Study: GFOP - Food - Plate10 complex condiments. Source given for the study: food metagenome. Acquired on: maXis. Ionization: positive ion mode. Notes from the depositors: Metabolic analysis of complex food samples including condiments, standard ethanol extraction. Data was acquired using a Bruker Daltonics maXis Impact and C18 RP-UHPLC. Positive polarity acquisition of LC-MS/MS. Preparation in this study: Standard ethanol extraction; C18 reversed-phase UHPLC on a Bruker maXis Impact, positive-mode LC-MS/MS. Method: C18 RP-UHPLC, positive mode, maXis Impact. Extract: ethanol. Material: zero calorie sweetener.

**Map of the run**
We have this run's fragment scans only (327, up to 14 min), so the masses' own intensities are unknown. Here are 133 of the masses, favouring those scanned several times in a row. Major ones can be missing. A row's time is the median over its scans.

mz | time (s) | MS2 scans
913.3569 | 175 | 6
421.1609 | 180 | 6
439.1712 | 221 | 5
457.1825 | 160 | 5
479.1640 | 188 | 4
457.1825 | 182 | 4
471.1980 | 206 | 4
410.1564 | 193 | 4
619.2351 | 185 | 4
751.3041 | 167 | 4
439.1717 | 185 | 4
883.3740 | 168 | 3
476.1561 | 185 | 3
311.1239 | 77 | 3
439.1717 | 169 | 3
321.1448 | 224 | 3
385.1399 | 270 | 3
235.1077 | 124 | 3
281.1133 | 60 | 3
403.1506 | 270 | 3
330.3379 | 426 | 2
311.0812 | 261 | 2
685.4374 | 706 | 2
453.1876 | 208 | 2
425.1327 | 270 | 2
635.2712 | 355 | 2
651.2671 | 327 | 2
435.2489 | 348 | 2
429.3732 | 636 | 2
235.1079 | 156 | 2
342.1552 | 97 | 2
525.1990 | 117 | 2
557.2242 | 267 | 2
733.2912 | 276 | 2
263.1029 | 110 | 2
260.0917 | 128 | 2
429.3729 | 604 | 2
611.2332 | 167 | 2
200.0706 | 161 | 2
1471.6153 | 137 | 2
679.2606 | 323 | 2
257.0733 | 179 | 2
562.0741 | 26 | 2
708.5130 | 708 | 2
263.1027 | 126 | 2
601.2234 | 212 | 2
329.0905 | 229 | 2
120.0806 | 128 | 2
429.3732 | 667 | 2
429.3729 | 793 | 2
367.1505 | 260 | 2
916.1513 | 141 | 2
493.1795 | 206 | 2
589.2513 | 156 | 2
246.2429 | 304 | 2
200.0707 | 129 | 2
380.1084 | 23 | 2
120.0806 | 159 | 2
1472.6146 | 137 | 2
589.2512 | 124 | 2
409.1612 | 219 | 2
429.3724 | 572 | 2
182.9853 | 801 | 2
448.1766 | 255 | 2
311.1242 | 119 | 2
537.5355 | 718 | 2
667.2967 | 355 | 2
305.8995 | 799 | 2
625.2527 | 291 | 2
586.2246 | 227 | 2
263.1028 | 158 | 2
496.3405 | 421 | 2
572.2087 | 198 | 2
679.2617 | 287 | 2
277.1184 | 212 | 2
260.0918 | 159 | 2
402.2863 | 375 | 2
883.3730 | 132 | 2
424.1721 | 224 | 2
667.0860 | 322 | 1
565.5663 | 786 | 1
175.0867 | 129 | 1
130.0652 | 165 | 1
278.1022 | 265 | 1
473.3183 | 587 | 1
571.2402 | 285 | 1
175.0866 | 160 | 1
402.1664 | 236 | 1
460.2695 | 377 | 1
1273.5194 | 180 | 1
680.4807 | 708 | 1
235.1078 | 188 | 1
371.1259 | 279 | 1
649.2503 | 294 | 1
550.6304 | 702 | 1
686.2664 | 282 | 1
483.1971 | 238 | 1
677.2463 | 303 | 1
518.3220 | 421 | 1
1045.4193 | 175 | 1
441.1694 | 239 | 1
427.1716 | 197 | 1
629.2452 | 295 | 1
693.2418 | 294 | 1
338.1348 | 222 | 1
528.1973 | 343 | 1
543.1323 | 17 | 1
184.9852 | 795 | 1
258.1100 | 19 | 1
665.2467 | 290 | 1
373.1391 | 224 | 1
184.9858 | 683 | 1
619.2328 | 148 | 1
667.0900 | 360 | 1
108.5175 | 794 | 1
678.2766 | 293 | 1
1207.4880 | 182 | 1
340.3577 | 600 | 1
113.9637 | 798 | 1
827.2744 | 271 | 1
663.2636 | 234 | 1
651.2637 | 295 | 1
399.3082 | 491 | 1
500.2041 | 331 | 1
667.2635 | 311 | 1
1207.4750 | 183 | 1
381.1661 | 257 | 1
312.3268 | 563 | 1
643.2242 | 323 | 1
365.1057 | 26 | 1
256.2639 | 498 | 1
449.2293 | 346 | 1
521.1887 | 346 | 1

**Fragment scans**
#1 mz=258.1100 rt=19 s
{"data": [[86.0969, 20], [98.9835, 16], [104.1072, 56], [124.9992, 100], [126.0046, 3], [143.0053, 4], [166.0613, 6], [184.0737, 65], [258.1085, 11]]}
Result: Assigned product ions: 184.0737 C5H15NO4P+, 124.9992 C2H6O4P+. Putatively Glycero-3-phosphocholine (C8H20NO6P, [M+H]+): C[N+](C)(C)CCOP(=O)([O-])OCC(O)CO. (Glycerophospholipids)

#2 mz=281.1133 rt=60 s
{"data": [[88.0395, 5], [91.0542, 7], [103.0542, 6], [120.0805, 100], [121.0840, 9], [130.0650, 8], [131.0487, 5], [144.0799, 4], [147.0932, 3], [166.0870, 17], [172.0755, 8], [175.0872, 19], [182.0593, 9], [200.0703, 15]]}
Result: Marker ions: 91.0542 benzyl/tropylium. Level 2: Asp-Phe | C13H16N2O5 | [M+H]+ | C(=O)(O)C(Cc1ccccc1)NC(=O)C(N)CC(=O)O. Compound class: Carboxylic acids and derivatives.

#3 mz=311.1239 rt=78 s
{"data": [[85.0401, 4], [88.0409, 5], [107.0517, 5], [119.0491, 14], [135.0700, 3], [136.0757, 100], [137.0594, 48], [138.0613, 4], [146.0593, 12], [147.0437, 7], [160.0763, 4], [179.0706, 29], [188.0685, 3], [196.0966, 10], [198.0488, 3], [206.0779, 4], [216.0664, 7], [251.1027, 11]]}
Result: Losses from the precursor: C2H4O2 to 251.1027. Tentatively COC(=O)C(Cc1ccc(O)cc1)NC(=O)C(N)CC(=O)O or a related isomer (C14H18N2O6, [M+H]+). (p = 0.52). Class: Carboxylic acids and derivatives.
Chance of each structure for C14H18N2O6 [M+H]+:
COC(=O)C(Cc1ccc(O)cc1)NC(=O)C(N)CC(=O)O: 0.42
none of these: 0.58

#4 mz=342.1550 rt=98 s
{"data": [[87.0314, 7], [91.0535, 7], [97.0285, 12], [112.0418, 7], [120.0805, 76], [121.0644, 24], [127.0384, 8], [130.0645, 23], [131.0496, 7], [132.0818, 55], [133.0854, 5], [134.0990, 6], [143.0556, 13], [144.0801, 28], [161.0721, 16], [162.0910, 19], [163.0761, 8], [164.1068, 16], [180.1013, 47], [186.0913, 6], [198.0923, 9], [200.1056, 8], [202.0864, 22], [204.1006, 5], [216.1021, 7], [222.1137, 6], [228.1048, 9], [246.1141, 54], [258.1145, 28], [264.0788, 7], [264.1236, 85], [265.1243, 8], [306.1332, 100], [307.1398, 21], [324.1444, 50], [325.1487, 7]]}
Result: Level 3: related to the [M+H]+ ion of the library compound, O=CC(NC(Cc1ccccc1)C(=O)O)C(O)C(O)C(O)CO, with +CH2 (+14.0157 Da). Likely C16H23NO7, observed as [M+H]+. The link is tentative.

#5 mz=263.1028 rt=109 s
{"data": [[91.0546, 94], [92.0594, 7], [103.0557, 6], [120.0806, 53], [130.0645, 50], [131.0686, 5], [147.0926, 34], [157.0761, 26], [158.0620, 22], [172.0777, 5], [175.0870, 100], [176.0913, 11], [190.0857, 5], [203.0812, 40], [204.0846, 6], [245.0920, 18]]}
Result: Losses from the precursor: H2O to 245.0920, C2H4O2 to 203.0812. Fragments: 175.0870 C10H11N2O+, 130.0645 C9H8N+, 91.0546 C7H7+. [M+H]+ of C13H14N2O4; probably O=C(O)CC1NC(=O)C(Cc2ccccc2)NC1=O or a near isomer. (p = 0.71) Class: Carboxylic acids and derivatives.

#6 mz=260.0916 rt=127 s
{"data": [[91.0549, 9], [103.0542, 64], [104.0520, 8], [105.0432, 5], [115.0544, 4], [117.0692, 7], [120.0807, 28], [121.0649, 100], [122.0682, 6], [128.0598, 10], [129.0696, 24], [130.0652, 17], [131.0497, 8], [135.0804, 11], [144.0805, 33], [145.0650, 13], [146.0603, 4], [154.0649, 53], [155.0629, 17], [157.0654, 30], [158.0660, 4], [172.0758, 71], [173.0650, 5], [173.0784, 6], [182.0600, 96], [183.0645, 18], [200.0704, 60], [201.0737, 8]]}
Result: Ion C14H14NO4+, likely [M+H]+ of C14H13NO4; structure open. (p = 0.99). Class: Carboxylic acids and derivatives.
Chance of each structure for C14H13NO4 [M+H]+:
methyl 2-(2,5-dioxopyrrol-1-yl)-3-phenylpropanoate, COC(=O)C(Cc1ccccc1)N1C(=O)C=CC1=O: 0.22
none of these: 0.78

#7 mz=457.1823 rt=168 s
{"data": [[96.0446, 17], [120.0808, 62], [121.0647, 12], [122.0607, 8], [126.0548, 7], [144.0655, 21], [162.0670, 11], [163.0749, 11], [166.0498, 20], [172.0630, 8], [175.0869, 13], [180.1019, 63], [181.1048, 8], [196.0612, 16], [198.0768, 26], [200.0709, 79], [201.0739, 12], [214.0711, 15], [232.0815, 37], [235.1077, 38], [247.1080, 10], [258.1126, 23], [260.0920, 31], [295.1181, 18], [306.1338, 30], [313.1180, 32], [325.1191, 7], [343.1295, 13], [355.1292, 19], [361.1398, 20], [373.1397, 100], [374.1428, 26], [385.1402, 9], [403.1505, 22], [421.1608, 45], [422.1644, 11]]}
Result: Assigned ions: 421.1608 C20H25N2O8+, 373.1397 C19H21N2O6+, 235.1077 C12H15N2O3+. Ion C20H29N2O10+, likely [M+H]+ of C20H28N2O10; structure open. (p = 0.97). Class: Carboxylic acids and derivatives.
Chance of each structure for C20H28N2O10 [M+H]+:
COC(=O)C(Cc1ccccc1)NC(=O)C(CC(=O)O)NCC(=O)C(O)C(O)C(O)CO (in silico): 0.17
COC(=O)C(Cc1ccccc1)NC(=O)C(N)CC(=O)OC(C=O)C(O)C(O)C(O)CO: 0.05
COC(=O)C(Cc1ccccc1)NC(=O)C(N)CC(=O)OCC(=O)C(O)C(O)C(O)CO: 0.03
none of these: 0.75

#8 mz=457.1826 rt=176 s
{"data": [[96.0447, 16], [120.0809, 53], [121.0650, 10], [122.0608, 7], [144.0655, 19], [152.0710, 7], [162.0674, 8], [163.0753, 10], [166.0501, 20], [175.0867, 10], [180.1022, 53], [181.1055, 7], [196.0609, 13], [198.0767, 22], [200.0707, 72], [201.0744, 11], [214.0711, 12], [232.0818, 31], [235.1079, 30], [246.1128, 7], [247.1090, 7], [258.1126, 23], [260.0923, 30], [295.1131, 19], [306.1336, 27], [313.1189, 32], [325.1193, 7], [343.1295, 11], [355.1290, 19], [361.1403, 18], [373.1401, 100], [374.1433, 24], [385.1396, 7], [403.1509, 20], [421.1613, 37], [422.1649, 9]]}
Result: Ion C20H29N2O10+, likely [M+H]+ of C20H28N2O10; structure open. (p = 0.97). Class: Carboxylic acids and derivatives.
Chance of each structure for C20H28N2O10 [M+H]+:
COC(=O)C(Cc1ccccc1)NC(=O)C(CC(=O)O)NCC(=O)C(O)C(O)C(O)CO (in silico): 0.17
COC(=O)C(Cc1ccccc1)NC(=O)C(N)CC(=O)OC(C=O)C(O)C(O)C(O)CO: 0.05
COC(=O)C(Cc1ccccc1)NC(=O)C(N)CC(=O)OCC(=O)C(O)C(O)C(O)CO: 0.03
none of these: 0.75

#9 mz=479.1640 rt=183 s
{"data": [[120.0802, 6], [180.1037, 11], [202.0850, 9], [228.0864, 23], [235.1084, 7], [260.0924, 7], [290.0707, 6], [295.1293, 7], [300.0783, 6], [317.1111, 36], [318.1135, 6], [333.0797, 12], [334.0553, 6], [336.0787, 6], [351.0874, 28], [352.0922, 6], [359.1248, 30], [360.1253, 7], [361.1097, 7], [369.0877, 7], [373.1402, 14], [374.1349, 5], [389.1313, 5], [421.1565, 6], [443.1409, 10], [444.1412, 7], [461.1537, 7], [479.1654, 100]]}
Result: Ion C20H28N2NaO10+, likely [M+Na]+ of C20H28N2O10; structure open. This ion alone may not settle the call. (p = 0.91)

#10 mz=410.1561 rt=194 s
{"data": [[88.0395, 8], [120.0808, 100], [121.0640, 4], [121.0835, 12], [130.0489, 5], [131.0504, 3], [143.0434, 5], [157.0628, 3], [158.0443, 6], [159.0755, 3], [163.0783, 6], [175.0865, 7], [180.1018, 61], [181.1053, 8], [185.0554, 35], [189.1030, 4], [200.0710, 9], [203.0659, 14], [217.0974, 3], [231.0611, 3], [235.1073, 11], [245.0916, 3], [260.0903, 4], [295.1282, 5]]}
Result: Fragments: 203.0659 C7H11N2O5+, 185.0554 C7H9N2O4+. Ion C18H24N3O8+, likely [M+H]+ of C18H23N3O8; structure open. (p = 1.00).
Chance of each structure for C18H23N3O8 [M+H]+:
COC(=O)C(Cc1ccccc1)NC(=O)C(CC(=O)O)NC(=O)C(N)CC(=O)O (in silico): 0.23
none of these: 0.77

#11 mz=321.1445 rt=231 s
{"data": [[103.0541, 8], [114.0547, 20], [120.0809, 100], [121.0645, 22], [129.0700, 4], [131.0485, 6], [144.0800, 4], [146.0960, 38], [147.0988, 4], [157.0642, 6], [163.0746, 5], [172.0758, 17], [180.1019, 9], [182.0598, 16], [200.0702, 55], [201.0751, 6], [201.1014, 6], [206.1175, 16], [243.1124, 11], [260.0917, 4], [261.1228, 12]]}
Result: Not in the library, but it fragments like Aspartame (COC(=O)C(Cc1ccccc1)NC(=O)C(N)CC(=O)O) offset by +26.0157 = +C2H2. That gives C16H20N2O5 ([M+H]+). Probably C2H2 more (two carbons and a double bond); the site is not known. The scaffold is a hypothesis.

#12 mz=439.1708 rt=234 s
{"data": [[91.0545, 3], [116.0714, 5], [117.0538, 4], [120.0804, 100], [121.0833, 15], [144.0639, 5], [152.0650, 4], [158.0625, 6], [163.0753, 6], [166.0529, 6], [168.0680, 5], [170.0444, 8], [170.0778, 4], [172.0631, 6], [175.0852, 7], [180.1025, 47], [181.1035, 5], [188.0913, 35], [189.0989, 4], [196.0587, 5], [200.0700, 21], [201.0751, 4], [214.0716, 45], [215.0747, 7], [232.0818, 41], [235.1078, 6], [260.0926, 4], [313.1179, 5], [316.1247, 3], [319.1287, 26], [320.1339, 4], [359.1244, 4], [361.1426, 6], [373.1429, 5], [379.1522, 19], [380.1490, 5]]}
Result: [M+H]+ of C20H26N2O9: COC(=O)C(Cc1ccccc1)NC(=O)C(CC(=O)O)NC(CCCC(=O)O)C(=O)O, or an isomer much like it. (p = 0.95)

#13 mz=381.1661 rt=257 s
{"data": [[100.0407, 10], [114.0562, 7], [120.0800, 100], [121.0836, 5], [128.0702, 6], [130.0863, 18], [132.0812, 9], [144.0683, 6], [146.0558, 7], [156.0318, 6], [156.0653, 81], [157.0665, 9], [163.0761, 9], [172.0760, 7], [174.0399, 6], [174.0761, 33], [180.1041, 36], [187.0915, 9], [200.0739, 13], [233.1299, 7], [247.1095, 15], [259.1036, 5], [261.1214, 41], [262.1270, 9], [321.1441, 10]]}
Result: Losses from the precursor: C2H4O2 to 321.1441. [M+H]+ of C18H24N2O7; probably COC(=O)C(Cc1ccccc1)NC(=O)C(CC(=O)O)NC(C)CC(=O)O or a near isomer. (p = 0.73). Class: Carboxylic acids and derivatives.
Chance of each structure for C18H24N2O7 [M+H]+:
COC(=O)C(Cc1ccccc1)NC(=O)C(CC(=O)O)NC(C)CC(=O)O: 0.15
none of these: 0.85

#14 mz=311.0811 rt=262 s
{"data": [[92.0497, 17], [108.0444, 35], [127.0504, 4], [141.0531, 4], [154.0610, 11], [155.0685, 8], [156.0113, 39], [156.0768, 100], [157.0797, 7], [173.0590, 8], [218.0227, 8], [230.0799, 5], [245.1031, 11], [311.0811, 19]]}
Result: Likely Sulfadimethoxine, COc1cc(NS(=O)(=O)c2ccc(N)cc2)nc(OC)n1 (C12H14N4O4S, [M+H]+). (p = 0.79). Class: Benzene and substituted derivatives.
Chance of each structure for C12H14N4O4S [M+H]+:
Sulfadimethoxine, COc1cc(NS(=O)(=O)c2ccc(N)cc2)nc(OC)n1: 0.79
sulphamoprine, COc1cc(OC)nc(NS(=O)(=O)c2ccc(N)cc2)n1: 0.09
Sulfadoxine, COc1ncnc(NS(=O)(=O)c2ccc(N)cc2)c1OC: 0.05
none of these: 0.07

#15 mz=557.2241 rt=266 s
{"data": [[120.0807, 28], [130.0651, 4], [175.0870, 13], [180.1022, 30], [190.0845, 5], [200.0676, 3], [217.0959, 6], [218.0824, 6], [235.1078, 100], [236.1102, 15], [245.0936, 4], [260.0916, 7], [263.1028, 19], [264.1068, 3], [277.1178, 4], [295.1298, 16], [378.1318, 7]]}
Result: Ion C27H33N4O9+, likely [M+H]+ of C27H32N4O9; structure open. (p = 0.99). Class: Polypeptides.
Chance of each structure for C27H32N4O9 [M+H]+:
COC(=O)C(Cc1ccccc1)NC(=O)C(CC(=O)O)NC(=O)C(Cc1ccccc1)NC(=O)C(N)CC(=O)O (in silico): 0.15
none of these: 0.85

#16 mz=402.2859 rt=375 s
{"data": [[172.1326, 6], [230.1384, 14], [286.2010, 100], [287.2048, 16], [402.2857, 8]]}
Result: Tentatively butyl 3-[bis(3-butoxy-3-oxopropyl)amino]propanoate, CCCCOC(=O)CCN(CCC(=O)OCCCC)CCC(=O)OCCCC (C21H39NO6, [M+H]+). (p = 0.54).
Chance of each structure for C21H39NO6 [M+H]+:
butyl 3-[bis(3-butoxy-3-oxopropyl)amino]propanoate, CCCCOC(=O)CCN(CCC(=O)OCCCC)CCC(=O)OCCCC: 0.54
CC(C)COC(=O)CCN(CCC(=O)OCC(C)C)CCC(=O)OCC(C)C: 0.09
none of these: 0.37

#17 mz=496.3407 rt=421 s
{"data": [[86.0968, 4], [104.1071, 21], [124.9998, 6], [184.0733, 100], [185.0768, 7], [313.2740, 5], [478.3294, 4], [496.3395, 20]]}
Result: Fragment formulas: 184.0733 C5H15NO4P+, 124.9998 C2H6O4P+, 104.1071 C5H14NO+. Fragments are those of a lysophosphatidylcholine. Mass fits LPC 16:0, C24H50NO7P, as [M+H]+.

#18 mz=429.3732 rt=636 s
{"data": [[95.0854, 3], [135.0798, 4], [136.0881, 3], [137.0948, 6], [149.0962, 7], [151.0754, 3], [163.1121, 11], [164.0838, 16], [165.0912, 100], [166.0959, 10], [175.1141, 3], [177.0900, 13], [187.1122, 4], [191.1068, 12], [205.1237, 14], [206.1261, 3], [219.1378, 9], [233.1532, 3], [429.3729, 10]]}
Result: Ion C29H49O2+, likely [M+H]+ of C29H48O2; structure open. (p = 0.74) Class: Prenol lipids.

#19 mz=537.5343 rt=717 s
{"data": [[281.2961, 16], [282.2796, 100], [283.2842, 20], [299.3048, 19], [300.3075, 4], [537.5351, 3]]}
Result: Tentatively N-[2-(hexadecanoylamino)ethyl]hexadecanamide, CCCCCCCCCCCCCCCC(=O)NCCNC(=O)CCCCCCCCCCCCCCC or a related isomer (C34H68N2O2, [M+H]+). (p = 0.68) Class: Fatty Acyls.

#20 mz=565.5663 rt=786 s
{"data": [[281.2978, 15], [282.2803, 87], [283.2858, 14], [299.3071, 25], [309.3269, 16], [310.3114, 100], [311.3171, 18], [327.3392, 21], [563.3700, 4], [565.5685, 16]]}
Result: [M+H]+ of C36H72N2O2; probably N-[2-(hexadecanoylamino)ethyl]octadecanamide, CCCCCCCCCCCCCCCCCC(=O)NCCNC(=O)CCCCCCCCCCCCCCC or a near isomer. (p = 0.73) Class: Fatty Acyls.

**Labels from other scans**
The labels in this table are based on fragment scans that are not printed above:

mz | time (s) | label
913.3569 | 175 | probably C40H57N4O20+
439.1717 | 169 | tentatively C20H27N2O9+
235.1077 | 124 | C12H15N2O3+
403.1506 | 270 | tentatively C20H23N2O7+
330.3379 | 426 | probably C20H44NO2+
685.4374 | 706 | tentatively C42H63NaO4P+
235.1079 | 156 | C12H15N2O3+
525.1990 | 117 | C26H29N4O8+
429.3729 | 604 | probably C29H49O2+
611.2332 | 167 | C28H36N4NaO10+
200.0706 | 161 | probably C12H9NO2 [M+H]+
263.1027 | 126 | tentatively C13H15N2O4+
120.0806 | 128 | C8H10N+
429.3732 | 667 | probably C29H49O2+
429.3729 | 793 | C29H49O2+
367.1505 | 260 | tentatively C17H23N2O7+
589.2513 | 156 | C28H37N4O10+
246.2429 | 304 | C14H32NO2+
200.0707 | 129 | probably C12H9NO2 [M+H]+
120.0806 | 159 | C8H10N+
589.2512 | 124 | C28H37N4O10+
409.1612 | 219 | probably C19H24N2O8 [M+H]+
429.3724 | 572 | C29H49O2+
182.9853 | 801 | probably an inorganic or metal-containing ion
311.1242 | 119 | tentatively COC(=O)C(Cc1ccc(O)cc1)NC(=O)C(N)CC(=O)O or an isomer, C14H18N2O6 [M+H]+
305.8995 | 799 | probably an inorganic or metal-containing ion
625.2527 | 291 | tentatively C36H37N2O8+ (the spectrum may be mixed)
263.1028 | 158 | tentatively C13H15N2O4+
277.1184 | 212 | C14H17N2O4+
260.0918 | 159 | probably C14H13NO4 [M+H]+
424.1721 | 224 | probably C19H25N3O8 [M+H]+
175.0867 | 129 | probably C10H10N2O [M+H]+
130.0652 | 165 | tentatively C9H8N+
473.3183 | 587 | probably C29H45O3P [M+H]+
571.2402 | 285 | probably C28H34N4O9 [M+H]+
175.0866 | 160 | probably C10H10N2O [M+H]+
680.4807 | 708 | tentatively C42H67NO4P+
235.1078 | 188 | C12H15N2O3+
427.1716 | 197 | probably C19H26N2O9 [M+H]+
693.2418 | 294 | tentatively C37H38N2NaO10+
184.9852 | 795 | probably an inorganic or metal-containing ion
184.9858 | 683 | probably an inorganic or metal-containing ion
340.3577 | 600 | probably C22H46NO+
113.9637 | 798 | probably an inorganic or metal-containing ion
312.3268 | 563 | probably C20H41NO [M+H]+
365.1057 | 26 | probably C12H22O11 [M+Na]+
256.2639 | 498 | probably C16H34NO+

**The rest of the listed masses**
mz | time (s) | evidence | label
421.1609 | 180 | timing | probably [M+H-2H2O]+ of the molecule that gives 457.1825 (C20H28N2O10)
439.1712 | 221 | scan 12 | COC(=O)C(Cc1ccccc1)NC(=O)C(CC(=O)O)NC(CCCC(=O)O)C(=O)O or an isomer, C20H26N2O9 [M+H]+
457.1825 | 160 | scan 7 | probably C20H28N2O10 [M+H]+
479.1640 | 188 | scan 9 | probably C20H28N2O10 [M+Na]+
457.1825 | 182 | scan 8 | probably C20H28N2O10 [M+H]+
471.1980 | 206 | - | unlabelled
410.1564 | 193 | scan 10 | probably C18H23N3O8 [M+H]+
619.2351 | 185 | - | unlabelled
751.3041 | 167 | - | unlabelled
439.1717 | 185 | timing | probably [M+H-H2O]+ of the molecule that gives 457.1825 (C20H28N2O10)
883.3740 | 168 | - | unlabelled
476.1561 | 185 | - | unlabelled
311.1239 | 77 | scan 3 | tentatively COC(=O)C(Cc1ccc(O)cc1)NC(=O)C(N)CC(=O)O or an isomer, C14H18N2O6 [M+H]+
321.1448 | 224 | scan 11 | probably C16H20N2O5 [M+H]+
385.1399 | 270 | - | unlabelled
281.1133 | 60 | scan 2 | putatively Asp-Phe, C13H16N2O5 [M+H]+
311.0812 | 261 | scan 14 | likely Sulfadimethoxine, C12H14N4O4S [M+H]+, often an added standard
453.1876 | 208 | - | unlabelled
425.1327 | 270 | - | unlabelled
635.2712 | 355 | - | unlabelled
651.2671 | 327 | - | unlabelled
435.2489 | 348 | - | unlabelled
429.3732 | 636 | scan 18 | probably C29H48O2 [M+H]+
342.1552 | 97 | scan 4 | probably C16H23NO7 [M+H]+
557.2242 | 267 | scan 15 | probably C27H32N4O9 [M+H]+
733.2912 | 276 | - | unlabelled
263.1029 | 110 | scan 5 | likely O=C(O)CC1NC(=O)C(Cc2ccccc2)NC1=O or an isomer, C13H14N2O4 [M+H]+
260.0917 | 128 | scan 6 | probably C14H13NO4 [M+H]+
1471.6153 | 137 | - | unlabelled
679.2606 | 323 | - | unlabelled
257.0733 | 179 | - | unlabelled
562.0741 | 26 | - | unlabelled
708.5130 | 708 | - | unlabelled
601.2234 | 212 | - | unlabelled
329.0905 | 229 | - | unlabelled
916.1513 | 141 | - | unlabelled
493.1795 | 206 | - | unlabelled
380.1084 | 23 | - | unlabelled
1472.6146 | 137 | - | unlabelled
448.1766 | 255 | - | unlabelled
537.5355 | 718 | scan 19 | tentatively N-[2-(hexadecanoylamino)ethyl]hexadecanamide or an isomer, C34H68N2O2 [M+H]+, usually a lab contaminant
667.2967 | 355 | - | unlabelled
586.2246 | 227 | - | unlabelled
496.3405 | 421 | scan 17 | LPC 16:0, C24H50NO7P [M+H]+
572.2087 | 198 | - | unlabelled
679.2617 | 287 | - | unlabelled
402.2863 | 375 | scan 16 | tentatively butyl 3-[bis(3-butoxy-3-oxopropyl)amino]propanoate, C21H39NO6 [M+H]+, usually a lab contaminant
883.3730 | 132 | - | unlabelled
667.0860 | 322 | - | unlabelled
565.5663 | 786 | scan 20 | likely N-[2-(hexadecanoylamino)ethyl]octadecanamide or an isomer, C36H72N2O2 [M+H]+, usually a lab contaminant
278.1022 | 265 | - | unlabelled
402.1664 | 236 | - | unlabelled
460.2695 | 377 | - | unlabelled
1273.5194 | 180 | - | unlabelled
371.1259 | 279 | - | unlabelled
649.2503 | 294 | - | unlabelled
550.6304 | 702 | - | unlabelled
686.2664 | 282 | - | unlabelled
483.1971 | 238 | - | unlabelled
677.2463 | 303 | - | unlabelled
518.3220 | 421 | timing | probably [M+Na]+ of the molecule that gives 496.3405 (LPC 16:0)
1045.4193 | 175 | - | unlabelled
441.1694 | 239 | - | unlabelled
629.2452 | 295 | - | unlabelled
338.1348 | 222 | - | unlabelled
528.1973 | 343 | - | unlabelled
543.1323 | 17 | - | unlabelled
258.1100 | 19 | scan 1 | putatively Glycero-3-phosphocholine, C8H20NO6P [M+H]+
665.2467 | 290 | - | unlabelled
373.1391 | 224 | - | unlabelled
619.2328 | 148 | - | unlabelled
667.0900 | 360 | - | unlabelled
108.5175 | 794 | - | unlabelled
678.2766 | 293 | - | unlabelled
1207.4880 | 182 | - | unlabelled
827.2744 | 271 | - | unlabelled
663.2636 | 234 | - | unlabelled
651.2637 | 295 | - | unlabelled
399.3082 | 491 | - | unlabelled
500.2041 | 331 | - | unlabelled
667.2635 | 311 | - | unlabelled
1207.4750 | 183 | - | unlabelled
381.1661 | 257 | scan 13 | likely COC(=O)C(Cc1ccccc1)NC(=O)C(CC(=O)O)NC(C)CC(=O)O or an isomer, C18H24N2O7 [M+H]+
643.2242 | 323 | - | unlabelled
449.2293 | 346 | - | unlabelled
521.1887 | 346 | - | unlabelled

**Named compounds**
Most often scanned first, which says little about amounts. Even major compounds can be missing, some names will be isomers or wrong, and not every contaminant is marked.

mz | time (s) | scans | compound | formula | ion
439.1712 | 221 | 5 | COC(=O)C(Cc1ccccc1)NC(=O)C(CC(=O)O)NC(CCCC(=O)O)C(=O)O or an isomer | C20H26N2O9 | [M+H]+
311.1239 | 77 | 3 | tentatively COC(=O)C(Cc1ccc(O)cc1)NC(=O)C(N)CC(=O)O or an isomer | C14H18N2O6 | [M+H]+
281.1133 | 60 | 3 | putatively Asp-Phe | C13H16N2O5 | [M+H]+
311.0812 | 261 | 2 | likely Sulfadimethoxine, often an added standard | C12H14N4O4S | [M+H]+
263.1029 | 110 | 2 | likely O=C(O)CC1NC(=O)C(Cc2ccccc2)NC1=O or an isomer | C13H14N2O4 | [M+H]+
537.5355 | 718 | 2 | tentatively N-[2-(hexadecanoylamino)ethyl]hexadecanamide or an isomer, usually a lab contaminant | C34H68N2O2 | [M+H]+
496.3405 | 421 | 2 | LPC 16:0 | C24H50NO7P | [M+H]+
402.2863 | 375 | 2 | tentatively butyl 3-[bis(3-butoxy-3-oxopropyl)amino]propanoate, usually a lab contaminant | C21H39NO6 | [M+H]+
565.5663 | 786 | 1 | likely N-[2-(hexadecanoylamino)ethyl]octadecanamide or an isomer, usually a lab contaminant | C36H72N2O2 | [M+H]+
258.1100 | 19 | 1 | putatively Glycero-3-phosphocholine | C8H20NO6P | [M+H]+
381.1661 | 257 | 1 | likely COC(=O)C(Cc1ccccc1)NC(=O)C(CC(=O)O)NC(C)CC(=O)O or an isomer | C18H24N2O7 | [M+H]+